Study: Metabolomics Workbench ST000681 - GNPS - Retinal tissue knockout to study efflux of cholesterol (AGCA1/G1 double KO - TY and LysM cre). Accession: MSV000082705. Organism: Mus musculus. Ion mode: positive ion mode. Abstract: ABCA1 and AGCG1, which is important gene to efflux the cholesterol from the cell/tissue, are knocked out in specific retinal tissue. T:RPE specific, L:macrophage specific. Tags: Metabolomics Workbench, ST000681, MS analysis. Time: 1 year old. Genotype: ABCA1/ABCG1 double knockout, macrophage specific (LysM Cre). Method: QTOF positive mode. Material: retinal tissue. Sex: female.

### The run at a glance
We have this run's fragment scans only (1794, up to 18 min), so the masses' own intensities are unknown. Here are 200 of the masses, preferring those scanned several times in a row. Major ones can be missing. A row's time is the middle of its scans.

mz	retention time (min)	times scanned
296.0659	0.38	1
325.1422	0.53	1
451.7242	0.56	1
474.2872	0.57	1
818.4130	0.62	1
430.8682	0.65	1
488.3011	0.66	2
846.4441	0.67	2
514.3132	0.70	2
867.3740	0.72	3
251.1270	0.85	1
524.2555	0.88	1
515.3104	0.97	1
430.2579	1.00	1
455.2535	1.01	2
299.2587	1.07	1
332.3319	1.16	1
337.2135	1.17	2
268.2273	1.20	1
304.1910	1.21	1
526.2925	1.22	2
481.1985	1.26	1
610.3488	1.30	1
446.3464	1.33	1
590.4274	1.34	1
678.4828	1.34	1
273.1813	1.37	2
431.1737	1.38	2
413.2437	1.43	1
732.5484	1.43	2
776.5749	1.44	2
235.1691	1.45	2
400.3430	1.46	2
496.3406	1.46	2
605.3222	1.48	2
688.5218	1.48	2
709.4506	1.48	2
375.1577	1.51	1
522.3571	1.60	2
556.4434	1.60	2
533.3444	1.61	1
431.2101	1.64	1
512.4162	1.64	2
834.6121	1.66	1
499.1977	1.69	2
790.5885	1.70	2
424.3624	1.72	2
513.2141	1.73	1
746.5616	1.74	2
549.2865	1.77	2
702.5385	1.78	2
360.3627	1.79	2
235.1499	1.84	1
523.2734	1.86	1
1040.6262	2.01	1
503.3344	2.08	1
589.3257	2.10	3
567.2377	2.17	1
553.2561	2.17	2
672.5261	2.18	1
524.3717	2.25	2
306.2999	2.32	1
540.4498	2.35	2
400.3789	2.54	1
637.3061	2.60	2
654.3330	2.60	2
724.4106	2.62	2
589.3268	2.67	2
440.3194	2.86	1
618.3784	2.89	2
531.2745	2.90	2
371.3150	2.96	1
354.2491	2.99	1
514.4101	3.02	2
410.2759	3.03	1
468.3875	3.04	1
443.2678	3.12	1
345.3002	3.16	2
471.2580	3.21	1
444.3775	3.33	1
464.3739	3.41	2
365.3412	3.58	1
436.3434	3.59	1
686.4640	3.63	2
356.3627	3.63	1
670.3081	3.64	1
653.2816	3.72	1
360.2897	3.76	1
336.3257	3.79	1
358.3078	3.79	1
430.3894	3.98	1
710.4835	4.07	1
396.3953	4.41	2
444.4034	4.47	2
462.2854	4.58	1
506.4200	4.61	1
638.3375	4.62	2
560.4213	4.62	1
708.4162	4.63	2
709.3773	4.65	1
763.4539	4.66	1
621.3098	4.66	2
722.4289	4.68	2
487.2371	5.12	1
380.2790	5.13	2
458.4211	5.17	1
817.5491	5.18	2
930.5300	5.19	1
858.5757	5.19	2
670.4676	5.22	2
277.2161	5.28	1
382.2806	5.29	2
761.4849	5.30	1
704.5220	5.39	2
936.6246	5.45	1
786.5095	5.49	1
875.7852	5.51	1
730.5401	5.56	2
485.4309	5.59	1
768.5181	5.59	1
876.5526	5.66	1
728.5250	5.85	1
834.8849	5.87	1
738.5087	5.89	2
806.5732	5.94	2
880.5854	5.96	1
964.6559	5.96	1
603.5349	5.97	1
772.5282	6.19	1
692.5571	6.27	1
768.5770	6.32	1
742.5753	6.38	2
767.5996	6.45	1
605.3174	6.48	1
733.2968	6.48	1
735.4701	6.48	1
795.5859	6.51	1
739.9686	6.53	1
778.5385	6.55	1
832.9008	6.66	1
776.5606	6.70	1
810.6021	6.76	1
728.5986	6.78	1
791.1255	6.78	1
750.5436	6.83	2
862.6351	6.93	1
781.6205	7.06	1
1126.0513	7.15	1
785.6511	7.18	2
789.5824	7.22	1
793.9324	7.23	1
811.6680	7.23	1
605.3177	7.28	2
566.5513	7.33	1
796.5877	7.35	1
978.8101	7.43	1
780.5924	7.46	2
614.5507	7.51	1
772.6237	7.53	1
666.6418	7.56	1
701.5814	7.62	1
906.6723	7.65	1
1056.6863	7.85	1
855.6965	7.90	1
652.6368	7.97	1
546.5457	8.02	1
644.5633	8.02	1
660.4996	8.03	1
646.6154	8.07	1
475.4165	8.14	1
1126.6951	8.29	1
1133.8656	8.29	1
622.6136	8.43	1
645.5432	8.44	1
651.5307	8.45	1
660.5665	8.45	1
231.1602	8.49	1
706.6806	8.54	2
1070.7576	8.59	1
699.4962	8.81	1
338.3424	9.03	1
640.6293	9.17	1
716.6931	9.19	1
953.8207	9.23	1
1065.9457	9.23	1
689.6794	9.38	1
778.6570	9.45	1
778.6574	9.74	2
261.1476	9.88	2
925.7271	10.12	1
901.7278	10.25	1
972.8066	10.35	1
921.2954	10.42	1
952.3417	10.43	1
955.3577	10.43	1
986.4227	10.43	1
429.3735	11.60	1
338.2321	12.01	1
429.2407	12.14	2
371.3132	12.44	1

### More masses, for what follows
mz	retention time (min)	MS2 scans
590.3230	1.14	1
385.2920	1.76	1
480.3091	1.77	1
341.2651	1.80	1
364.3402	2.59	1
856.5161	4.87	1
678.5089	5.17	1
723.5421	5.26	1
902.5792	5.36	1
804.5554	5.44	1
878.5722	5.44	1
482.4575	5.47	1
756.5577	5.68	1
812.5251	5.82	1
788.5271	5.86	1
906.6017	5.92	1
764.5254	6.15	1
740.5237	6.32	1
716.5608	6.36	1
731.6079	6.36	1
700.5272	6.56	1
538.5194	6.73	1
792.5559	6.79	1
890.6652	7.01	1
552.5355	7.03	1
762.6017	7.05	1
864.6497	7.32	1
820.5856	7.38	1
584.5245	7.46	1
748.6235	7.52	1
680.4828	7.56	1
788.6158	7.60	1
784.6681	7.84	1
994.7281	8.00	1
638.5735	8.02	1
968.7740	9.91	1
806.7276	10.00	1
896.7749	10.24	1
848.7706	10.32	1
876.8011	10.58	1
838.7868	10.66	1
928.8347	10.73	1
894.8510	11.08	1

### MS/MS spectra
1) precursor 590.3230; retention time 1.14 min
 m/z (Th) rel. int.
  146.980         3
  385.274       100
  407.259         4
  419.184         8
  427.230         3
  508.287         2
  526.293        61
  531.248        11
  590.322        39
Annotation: Probably LPC 22:6, C30H50NO7P, as [M+Na]+. (p = 0.78).
Peak assignments:
590.322: C30H50NNaO7P+ (precursor)
531.248: C27H41NaO7P+ (C3H9N lost)
526.293: C27H45NO7P+ (C3H5Na lost)
385.274: C25H37O3+

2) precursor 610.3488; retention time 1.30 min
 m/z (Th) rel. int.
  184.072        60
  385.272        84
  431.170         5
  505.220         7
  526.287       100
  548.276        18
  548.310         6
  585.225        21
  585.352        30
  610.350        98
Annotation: [M+H]+ of PC 24:6, C32H52NO8P (rule-based lipid annotation).
Peak assignments:
610.350: C32H53NO8P+ (precursor)
548.310: C30H47NO6P+ (C2H6O2 lost)
548.276: C29H43NO7P+
184.072: C5H15NO4P+

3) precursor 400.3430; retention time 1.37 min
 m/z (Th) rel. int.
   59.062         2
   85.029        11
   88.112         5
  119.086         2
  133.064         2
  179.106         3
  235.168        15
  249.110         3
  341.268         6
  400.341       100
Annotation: [M+H]+ of CAR 16:0, C23H45NO4 (rule-based lipid annotation).
Peak assignments:
400.341: C23H46NO4+ (precursor)
341.268: C20H37O4+ (C3H9N lost)
179.106: C11H15O2+
133.064: C9H9O+
119.086: C9H11+
88.112: C5H14N+
85.029: C4H5O2+

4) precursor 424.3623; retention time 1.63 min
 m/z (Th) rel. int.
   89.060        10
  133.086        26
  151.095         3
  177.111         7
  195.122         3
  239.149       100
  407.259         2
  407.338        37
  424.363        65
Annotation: [M+NH4]+ of C22H46O6; probably Laureth-5, CCCCCCCCCCCCOCCOCCOCCOCCOCCO or a near isomer. (p = 0.78).
Peak assignments:
424.363: C22H50NO6+ (precursor)
407.338: C22H47O6+ (NH3 lost)
239.149: C10H23O6+

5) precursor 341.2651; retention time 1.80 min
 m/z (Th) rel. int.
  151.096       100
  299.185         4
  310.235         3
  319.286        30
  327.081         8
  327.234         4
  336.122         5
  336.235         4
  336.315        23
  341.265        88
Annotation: [M+Na]+ of C18H38O4; a weak lead is Triethylene Glycol Monododecyl Ether, CCCCCCCCCCCCOCCOCCOCCO or something close to it. This ion alone may not settle the call. (p = 0.58).
Peak assignments:
341.265: C18H38NaO4+ (precursor)
151.096: C6H15O4+

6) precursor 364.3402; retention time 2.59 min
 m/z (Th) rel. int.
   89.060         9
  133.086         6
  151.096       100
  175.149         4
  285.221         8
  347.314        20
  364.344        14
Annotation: [M+NH4]+ of C20H42O4; probably 2-[2-(2-tetradecoxyethoxy)ethoxy]ethanol, CCCCCCCCCCCCCCOCCOCCOCCO or a near isomer. (p = 0.71).
Peak assignments:
364.344: C20H46NO4+ (precursor)
347.314: C20H43O4+ (NH3 lost)
151.096: C6H15O4+

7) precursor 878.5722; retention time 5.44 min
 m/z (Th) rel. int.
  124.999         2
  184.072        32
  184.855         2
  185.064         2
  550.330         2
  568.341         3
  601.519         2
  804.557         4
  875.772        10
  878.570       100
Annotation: Fragments are those of a phosphatidylcholine. Mass fits PC 44:12, C52H80NO8P, as [M+H]+.
Peak assignments:
878.570: C52H81NO8P+ (precursor)
601.519: C39H69O4+
550.330: C30H49NO6P+
124.999: C2H6O4P+

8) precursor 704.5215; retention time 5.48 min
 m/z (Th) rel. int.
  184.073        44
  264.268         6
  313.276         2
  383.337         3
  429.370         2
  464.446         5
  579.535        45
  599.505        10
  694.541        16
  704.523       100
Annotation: Fragments are those of a phosphatidylcholine. Mass fits PC 30:1, C38H74NO8P, as [M+H]+.
Peak assignments:
704.523: C38H75NO8P+ (precursor)
579.535: C37H71O4+
464.446: C30H58NO2+
264.268: C18H34N+
184.073: C5H15NO4P+

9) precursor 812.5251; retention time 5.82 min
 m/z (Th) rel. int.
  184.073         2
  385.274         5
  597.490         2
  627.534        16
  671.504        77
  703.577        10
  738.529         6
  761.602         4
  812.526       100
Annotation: Level 3: PE 42:10 | C47H74NO8P | [M+H]+.
Peak assignments:
812.526: C47H75NO8P+ (precursor)
671.504: C45H67O4+
627.534: C41H71O4+
385.274: C25H37O3+

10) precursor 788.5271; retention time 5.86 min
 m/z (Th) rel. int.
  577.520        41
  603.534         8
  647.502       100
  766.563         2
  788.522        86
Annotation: Fragments are those of a phosphatidylethanolamine. Mass fits PE 40:8, C45H74NO8P, as [M+H]+.
Peak assignments:
788.522: C45H75NO8P+ (precursor)
647.502: C43H67O4+
603.534: C39H71O4+
577.520: C37H69O4+

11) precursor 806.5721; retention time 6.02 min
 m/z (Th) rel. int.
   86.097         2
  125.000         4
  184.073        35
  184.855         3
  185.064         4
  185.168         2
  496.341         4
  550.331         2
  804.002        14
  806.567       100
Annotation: Lipid: PC 38:6 (C46H80NO8P, [M+H]+).
Peak assignments:
806.567: C46H81NO8P+ (precursor)
550.331: C30H49NO6P+
184.073: C5H15NO4P+
125.000: C2H6O4P+

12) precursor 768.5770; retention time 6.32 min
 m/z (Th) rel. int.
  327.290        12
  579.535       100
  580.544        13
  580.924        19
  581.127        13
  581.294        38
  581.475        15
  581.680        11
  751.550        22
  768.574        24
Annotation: phosphatidylglycerol (or its isomer BMP); PG 34:0; C40H79O10P; [M+NH4]+.
Peak assignments:
768.574: C40H83NO10P+ (precursor)
751.550: C40H80O10P+ (NH3 lost)
579.535: C37H71O4+
327.290: C20H39O3+

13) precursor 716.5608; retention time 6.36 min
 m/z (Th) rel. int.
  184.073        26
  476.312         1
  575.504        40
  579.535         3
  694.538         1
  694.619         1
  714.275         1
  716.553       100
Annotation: ether phosphatidylcholine; PC O-32:2; C40H78NO7P; [M+H]+.
Peak assignments:
716.553: C40H79NO7P+ (precursor)
579.535: C37H71O4+
575.504: C37H67O4+
184.073: C5H15NO4P+

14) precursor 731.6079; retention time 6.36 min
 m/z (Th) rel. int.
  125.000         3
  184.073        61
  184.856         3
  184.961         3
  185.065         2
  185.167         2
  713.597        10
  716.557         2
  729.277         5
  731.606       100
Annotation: Level 3: SM 36:1;O2 | C41H83N2O6P | [M+H]+.
Peak assignments:
731.606: C41H84N2O6P+ (precursor)
713.597: C41H82N2O5P+ (H2O lost)
184.073: C5H15NO4P+
125.000: C2H6O4P+

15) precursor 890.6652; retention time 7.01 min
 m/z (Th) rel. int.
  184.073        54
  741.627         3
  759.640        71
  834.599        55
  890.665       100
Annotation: Lipid: PC 44:6 (C52H92NO8P, [M+H]+).
Peak assignments:
890.665: C52H93NO8P+ (precursor)
834.599: C48H85NO8P+ (C4H8 lost)
759.640: C48H88O4P+
184.073: C5H15NO4P+

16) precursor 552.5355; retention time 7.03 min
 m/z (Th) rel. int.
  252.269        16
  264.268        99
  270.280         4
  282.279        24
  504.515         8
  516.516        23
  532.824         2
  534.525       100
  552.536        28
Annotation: Fragments are those of a ceramide. Mass fits Cer 18:1;O2/17:0, C35H69NO3, as [M+H]+. Double-bond positions are not determined.
Peak assignments:
552.536: C35H70NO3+ (precursor)
534.525: C35H68NO2+ (H2O lost)
516.516: C35H66NO+ (2 H2O lost)
504.515: C34H66NO+ (CH4O2 lost)
282.279: C18H36NO+
264.268: C18H34N+
252.269: C17H34N+

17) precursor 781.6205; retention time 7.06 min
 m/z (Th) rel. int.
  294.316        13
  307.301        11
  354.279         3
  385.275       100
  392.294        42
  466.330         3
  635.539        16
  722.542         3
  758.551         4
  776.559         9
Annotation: Probably SM 38:1;O2, C43H87N2O6P, as [M+Na]+. This scan alone may not settle the call. (p = 0.71).
Peak assignments:
294.316: C20H40N+

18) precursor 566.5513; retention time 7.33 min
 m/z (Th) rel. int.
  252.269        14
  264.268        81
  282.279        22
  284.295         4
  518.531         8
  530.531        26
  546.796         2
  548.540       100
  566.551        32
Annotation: Level 3: Cer 18:1;O2/18:0 | C36H71NO3 | [M+H]+.
Peak assignments:
566.551: C36H72NO3+ (precursor)
548.540: C36H70NO2+ (H2O lost)
530.531: C36H68NO+ (2 H2O lost)
518.531: C35H68NO+ (CH4O2 lost)
284.295: C18H38NO+
282.279: C18H36NO+
264.268: C18H34N+
252.269: C17H34N+

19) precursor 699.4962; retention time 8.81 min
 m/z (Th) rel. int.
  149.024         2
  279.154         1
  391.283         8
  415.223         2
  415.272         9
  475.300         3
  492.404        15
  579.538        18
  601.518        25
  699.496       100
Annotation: Tentatively the lipid PA 34:0 (C37H73O8P, [M+Na]+). This ion alone may not settle the call. (p = 0.64).
Peak assignments:
699.496: C37H73NaO8P+ (precursor)
601.518: C37H70NaO4+ (H3PO4 lost)
415.223: C19H37NaO6P+
391.283: C22H40NaO4+
149.024: C8H5O3+

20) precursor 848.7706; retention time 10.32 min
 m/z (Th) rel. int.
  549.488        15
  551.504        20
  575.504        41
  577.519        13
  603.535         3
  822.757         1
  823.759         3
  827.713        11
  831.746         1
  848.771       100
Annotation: Lipid: TG 50:2 (C53H98O6, [M+NH4]+).
Peak assignments:
848.771: C53H102NO6+ (precursor)
603.535: C39H71O4+
577.519: C37H69O4+
575.504: C37H67O4+
551.504: C35H67O4+
549.488: C35H65O4+

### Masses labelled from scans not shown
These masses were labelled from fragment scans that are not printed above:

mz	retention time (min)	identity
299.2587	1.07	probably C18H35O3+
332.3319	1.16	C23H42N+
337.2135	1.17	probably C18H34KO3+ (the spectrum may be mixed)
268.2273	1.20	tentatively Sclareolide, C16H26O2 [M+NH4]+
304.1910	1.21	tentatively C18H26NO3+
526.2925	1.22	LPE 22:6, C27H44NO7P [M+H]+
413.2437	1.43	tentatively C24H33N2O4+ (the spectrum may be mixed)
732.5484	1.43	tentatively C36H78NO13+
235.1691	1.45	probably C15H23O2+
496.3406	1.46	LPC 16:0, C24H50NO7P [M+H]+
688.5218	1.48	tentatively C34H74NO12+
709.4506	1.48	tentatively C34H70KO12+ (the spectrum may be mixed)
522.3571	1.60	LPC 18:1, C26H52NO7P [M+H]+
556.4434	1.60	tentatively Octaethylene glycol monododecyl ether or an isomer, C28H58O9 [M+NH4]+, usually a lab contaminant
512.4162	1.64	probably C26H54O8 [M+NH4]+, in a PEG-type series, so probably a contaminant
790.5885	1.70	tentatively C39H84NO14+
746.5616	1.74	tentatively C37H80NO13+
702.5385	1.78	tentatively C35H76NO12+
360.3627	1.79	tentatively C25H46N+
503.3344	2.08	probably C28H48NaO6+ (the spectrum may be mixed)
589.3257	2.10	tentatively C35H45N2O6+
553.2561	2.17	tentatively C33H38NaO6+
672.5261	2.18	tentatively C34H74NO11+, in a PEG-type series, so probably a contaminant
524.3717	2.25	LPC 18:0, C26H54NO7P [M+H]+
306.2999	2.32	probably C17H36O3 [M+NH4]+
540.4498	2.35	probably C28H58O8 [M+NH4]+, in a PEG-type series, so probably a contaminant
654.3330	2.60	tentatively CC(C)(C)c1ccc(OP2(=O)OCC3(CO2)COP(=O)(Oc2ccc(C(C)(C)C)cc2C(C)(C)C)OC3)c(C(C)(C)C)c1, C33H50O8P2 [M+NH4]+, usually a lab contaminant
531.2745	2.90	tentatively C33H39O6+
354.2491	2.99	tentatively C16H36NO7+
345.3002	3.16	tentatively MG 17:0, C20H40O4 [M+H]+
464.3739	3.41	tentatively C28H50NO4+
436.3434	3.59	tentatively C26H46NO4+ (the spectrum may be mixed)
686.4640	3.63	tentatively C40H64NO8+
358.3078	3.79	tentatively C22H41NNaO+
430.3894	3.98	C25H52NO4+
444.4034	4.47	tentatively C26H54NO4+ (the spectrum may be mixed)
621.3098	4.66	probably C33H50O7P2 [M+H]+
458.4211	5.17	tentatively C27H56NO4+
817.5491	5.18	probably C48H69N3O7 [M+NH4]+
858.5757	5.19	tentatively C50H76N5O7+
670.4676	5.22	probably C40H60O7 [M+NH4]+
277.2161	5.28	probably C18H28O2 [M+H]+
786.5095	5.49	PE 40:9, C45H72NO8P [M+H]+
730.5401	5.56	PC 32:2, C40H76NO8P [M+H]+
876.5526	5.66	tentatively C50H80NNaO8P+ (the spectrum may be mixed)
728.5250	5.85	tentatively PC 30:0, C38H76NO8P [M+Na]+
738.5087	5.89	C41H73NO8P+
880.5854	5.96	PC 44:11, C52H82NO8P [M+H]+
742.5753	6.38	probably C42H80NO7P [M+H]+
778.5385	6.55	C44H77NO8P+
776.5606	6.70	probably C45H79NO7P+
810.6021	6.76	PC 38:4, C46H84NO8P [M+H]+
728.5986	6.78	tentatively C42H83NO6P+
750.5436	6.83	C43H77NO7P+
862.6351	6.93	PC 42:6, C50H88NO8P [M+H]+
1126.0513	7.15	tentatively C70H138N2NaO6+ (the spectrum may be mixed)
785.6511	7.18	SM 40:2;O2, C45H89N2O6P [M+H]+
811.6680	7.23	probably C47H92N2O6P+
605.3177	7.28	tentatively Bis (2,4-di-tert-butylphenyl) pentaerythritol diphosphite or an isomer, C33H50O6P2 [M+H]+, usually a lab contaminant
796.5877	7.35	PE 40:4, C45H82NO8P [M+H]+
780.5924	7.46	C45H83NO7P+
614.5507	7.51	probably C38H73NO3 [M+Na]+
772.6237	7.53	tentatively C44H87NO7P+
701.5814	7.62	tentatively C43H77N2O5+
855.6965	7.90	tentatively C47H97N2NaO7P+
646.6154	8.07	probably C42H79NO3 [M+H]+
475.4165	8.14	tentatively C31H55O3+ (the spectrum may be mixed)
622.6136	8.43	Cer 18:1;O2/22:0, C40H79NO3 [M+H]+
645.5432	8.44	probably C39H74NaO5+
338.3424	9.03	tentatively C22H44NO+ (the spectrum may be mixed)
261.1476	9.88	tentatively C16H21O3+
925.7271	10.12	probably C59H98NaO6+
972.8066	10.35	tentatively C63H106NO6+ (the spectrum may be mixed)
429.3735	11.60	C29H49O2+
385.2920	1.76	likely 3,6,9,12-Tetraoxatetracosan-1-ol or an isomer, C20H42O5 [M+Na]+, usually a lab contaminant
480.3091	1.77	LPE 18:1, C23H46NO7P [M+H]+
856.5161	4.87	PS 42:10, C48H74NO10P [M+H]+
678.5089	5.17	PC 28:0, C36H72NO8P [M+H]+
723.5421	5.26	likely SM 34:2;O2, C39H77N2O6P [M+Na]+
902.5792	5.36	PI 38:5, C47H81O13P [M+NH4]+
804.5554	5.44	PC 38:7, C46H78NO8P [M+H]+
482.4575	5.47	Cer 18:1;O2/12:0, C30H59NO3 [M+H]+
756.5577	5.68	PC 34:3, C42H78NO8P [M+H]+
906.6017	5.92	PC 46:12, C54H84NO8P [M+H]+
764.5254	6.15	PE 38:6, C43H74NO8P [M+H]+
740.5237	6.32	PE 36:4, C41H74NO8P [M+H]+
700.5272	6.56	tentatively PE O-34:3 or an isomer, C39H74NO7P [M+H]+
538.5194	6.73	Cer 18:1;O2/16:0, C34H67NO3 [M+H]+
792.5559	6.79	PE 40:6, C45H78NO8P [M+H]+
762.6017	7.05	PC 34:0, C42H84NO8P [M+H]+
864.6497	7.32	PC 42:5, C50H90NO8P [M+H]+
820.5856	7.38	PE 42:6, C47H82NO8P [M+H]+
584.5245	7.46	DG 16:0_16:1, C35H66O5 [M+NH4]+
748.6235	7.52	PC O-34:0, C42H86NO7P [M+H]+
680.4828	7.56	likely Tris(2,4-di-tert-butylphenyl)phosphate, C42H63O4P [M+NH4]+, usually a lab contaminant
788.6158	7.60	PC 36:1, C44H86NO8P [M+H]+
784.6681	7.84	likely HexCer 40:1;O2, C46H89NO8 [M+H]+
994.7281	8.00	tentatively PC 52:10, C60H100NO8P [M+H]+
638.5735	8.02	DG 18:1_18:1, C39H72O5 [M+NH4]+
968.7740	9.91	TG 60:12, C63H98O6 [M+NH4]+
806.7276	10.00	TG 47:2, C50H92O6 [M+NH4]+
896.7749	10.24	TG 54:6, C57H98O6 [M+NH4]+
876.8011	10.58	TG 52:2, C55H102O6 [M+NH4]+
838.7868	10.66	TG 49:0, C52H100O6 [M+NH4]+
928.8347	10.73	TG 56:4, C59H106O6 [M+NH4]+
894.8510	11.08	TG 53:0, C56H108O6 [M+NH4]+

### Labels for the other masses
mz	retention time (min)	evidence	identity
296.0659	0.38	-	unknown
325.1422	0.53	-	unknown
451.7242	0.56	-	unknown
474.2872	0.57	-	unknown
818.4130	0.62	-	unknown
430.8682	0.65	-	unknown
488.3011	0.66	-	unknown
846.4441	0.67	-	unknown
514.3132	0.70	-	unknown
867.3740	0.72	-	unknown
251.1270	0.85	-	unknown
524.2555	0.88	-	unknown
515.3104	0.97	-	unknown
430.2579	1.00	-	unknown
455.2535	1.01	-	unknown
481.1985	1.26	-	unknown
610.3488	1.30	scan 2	PC 24:6, C32H52NO8P [M+H]+
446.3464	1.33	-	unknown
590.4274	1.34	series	likely a PEG-type polymer or detergent, in a series 44.026 Da apart in neutral mass
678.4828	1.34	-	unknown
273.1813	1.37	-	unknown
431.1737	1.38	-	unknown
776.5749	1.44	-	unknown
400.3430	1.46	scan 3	CAR 16:0, C23H45NO4 [M+H]+
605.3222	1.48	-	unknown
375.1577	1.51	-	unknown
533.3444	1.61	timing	probably [M+K]+ of the molecule that gives 512.4162 (C26H54O8), in a PEG-type series, so probably a contaminant
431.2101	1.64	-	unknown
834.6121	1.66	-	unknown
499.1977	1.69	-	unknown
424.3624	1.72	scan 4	likely Laureth-5 or an isomer, C22H46O6 [M+NH4]+, usually a lab contaminant
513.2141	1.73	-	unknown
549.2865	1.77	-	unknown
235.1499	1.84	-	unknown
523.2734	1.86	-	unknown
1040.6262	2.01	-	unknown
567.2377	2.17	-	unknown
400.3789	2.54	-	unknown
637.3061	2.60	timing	probably [M+H]+ of the molecule that gives 654.3330 (C33H50O8P2), usually a lab contaminant
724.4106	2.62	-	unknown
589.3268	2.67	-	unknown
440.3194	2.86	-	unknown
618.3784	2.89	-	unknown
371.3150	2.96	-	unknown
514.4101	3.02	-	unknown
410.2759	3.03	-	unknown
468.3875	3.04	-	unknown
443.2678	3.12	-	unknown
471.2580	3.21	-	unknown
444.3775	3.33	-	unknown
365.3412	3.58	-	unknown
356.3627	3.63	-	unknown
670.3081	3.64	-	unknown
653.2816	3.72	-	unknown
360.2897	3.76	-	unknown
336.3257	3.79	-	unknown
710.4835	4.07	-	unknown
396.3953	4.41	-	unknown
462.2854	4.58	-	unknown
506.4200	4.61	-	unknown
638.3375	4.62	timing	probably [M+NH4]+ of the molecule that gives 621.3098 (C33H50O7P2)
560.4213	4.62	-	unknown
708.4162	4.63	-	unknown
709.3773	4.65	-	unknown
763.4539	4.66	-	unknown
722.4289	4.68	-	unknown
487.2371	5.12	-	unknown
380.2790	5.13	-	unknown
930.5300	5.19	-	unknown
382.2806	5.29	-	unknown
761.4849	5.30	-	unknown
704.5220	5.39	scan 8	PC 30:1, C38H74NO8P [M+H]+
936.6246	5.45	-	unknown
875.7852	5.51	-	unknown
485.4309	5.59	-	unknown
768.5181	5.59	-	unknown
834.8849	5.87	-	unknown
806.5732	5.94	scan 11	PC 38:6, C46H80NO8P [M+H]+
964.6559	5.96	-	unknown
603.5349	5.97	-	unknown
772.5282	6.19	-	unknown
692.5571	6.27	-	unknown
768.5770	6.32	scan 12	PG 34:0 or its isomer BMP, C40H79O10P [M+NH4]+
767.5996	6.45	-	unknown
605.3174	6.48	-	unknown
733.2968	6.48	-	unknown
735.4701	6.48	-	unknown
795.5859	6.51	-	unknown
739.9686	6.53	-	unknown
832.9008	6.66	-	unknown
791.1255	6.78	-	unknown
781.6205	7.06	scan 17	likely SM 38:1;O2, C43H87N2O6P [M+Na]+
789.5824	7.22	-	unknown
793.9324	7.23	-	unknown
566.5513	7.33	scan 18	Cer 18:1;O2/18:0, C36H71NO3 [M+H]+
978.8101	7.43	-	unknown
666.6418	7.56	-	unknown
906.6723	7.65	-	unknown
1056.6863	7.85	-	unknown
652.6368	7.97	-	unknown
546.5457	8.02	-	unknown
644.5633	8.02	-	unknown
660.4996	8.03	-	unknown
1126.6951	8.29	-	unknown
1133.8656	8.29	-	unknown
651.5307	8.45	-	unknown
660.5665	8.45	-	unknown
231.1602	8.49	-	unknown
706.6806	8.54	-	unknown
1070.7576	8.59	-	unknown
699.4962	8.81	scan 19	tentatively PA 34:0, C37H73O8P [M+Na]+
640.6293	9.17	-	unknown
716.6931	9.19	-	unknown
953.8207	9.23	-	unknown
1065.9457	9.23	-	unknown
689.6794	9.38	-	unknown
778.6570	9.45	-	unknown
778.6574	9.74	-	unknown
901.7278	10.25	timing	probably [M+Na]+ of the molecule that gives 896.7749 (TG 54:6)
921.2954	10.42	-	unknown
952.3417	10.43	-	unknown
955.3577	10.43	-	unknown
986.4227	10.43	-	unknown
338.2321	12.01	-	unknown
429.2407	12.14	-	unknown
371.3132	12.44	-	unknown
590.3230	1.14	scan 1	likely LPC 22:6, C30H50NO7P [M+Na]+
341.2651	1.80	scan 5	tentatively Triethylene Glycol Monododecyl Ether or an isomer, C18H38O4 [M+Na]+, usually a lab contaminant
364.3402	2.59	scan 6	likely 2-[2-(2-tetradecoxyethoxy)ethoxy]ethanol or an isomer, C20H42O4 [M+NH4]+, usually a lab contaminant
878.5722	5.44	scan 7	PC 44:12, C52H80NO8P [M+H]+
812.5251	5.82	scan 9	PE 42:10, C47H74NO8P [M+H]+
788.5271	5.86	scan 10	PE 40:8, C45H74NO8P [M+H]+
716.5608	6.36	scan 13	PC O-32:2, C40H78NO7P [M+H]+
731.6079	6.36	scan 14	SM 36:1;O2, C41H83N2O6P [M+H]+
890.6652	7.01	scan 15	PC 44:6, C52H92NO8P [M+H]+
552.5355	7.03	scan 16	Cer 18:1;O2/17:0, C35H69NO3 [M+H]+
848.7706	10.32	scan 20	TG 50:2, C53H98O6 [M+NH4]+

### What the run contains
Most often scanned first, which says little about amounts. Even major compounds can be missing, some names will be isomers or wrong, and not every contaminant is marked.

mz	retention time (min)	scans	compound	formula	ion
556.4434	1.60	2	tentatively Octaethylene glycol monododecyl ether or an isomer, usually a lab contaminant	C28H58O9	[M+NH4]+
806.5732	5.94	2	PC 38:6	C46H80NO8P	[M+H]+
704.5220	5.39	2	PC 30:1	C38H74NO8P	[M+H]+
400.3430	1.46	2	CAR 16:0	C23H45NO4	[M+H]+
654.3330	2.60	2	tentatively CC(C)(C)c1ccc(OP2(=O)OCC3(CO2)COP(=O)(Oc2ccc(C(C)(C)C)cc2C(C)(C)C)OC3)c(C(C)(C)C)c1, usually a lab contaminant	C33H50O8P2	[M+NH4]+
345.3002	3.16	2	tentatively MG 17:0	C20H40O4	[M+H]+
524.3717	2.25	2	LPC 18:0	C26H54NO7P	[M+H]+
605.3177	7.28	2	tentatively Bis (2,4-di-tert-butylphenyl) pentaerythritol diphosphite or an isomer, usually a lab contaminant	C33H50O6P2	[M+H]+
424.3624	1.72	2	likely Laureth-5 or an isomer, usually a lab contaminant	C22H46O6	[M+NH4]+
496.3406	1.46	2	LPC 16:0	C24H50NO7P	[M+H]+
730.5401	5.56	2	PC 32:2	C40H76NO8P	[M+H]+
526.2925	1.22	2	LPE 22:6	C27H44NO7P	[M+H]+
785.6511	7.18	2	SM 40:2;O2	C45H89N2O6P	[M+H]+
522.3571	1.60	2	LPC 18:1	C26H52NO7P	[M+H]+
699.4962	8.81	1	tentatively PA 34:0	C37H73O8P	[M+Na]+
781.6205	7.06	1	likely SM 38:1;O2	C43H87N2O6P	[M+Na]+
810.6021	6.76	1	PC 38:4	C46H84NO8P	[M+H]+
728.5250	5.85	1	tentatively PC 30:0	C38H76NO8P	[M+Na]+
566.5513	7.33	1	Cer 18:1;O2/18:0	C36H71NO3	[M+H]+
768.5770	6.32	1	PG 34:0 or its isomer BMP	C40H79O10P	[M+NH4]+
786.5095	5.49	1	PE 40:9	C45H72NO8P	[M+H]+
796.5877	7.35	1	PE 40:4	C45H82NO8P	[M+H]+
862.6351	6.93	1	PC 42:6	C50H88NO8P	[M+H]+
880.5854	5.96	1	PC 44:11	C52H82NO8P	[M+H]+
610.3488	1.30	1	PC 24:6	C32H52NO8P	[M+H]+
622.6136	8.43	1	Cer 18:1;O2/22:0	C40H79NO3	[M+H]+
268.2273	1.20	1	tentatively Sclareolide	C16H26O2	[M+NH4]+
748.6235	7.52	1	PC O-34:0	C42H86NO7P	[M+H]+
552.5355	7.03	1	Cer 18:1;O2/17:0	C35H69NO3	[M+H]+
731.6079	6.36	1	SM 36:1;O2	C41H83N2O6P	[M+H]+
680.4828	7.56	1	likely Tris(2,4-di-tert-butylphenyl)phosphate, usually a lab contaminant	C42H63O4P	[M+NH4]+
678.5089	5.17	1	PC 28:0	C36H72NO8P	[M+H]+
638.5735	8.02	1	DG 18:1_18:1	C39H72O5	[M+NH4]+
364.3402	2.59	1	likely 2-[2-(2-tetradecoxyethoxy)ethoxy]ethanol or an isomer, usually a lab contaminant	C20H42O4	[M+NH4]+
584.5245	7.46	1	DG 16:0_16:1	C35H66O5	[M+NH4]+
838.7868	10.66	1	TG 49:0	C52H100O6	[M+NH4]+
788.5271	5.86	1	PE 40:8	C45H74NO8P	[M+H]+
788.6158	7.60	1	PC 36:1	C44H86NO8P	[M+H]+
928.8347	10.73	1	TG 56:4	C59H106O6	[M+NH4]+
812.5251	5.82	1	PE 42:10	C47H74NO8P	[M+H]+
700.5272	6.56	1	tentatively PE O-34:3 or an isomer	C39H74NO7P	[M+H]+
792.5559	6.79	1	PE 40:6	C45H78NO8P	[M+H]+
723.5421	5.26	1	likely SM 34:2;O2	C39H77N2O6P	[M+Na]+
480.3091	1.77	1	LPE 18:1	C23H46NO7P	[M+H]+
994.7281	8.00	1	tentatively PC 52:10	C60H100NO8P	[M+H]+
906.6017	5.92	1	PC 46:12	C54H84NO8P	[M+H]+
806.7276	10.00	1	TG 47:2	C50H92O6	[M+NH4]+
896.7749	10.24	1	TG 54:6	C57H98O6	[M+NH4]+
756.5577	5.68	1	PC 34:3	C42H78NO8P	[M+H]+
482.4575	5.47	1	Cer 18:1;O2/12:0	C30H59NO3	[M+H]+
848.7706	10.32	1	TG 50:2	C53H98O6	[M+NH4]+
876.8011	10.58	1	TG 52:2	C55H102O6	[M+NH4]+
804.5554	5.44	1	PC 38:7	C46H78NO8P	[M+H]+
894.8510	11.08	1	TG 53:0	C56H108O6	[M+NH4]+
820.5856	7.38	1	PE 42:6	C47H82NO8P	[M+H]+
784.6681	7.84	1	likely HexCer 40:1;O2	C46H89NO8	[M+H]+
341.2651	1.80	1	tentatively Triethylene Glycol Monododecyl Ether or an isomer, usually a lab contaminant	C18H38O4	[M+Na]+
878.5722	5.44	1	PC 44:12	C52H80NO8P	[M+H]+
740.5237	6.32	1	PE 36:4	C41H74NO8P	[M+H]+
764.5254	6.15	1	PE 38:6	C43H74NO8P	[M+H]+
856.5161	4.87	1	PS 42:10	C48H74NO10P	[M+H]+
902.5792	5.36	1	PI 38:5	C47H81O13P	[M+NH4]+
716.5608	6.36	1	PC O-32:2	C40H78NO7P	[M+H]+
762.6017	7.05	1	PC 34:0	C42H84NO8P	[M+H]+
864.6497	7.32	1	PC 42:5	C50H90NO8P	[M+H]+
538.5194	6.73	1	Cer 18:1;O2/16:0	C34H67NO3	[M+H]+
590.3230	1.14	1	likely LPC 22:6	C30H50NO7P	[M+Na]+
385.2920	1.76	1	likely 3,6,9,12-Tetraoxatetracosan-1-ol or an isomer, usually a lab contaminant	C20H42O5	[M+Na]+
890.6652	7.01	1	PC 44:6	C52H92NO8P	[M+H]+
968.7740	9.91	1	TG 60:12	C63H98O6	[M+NH4]+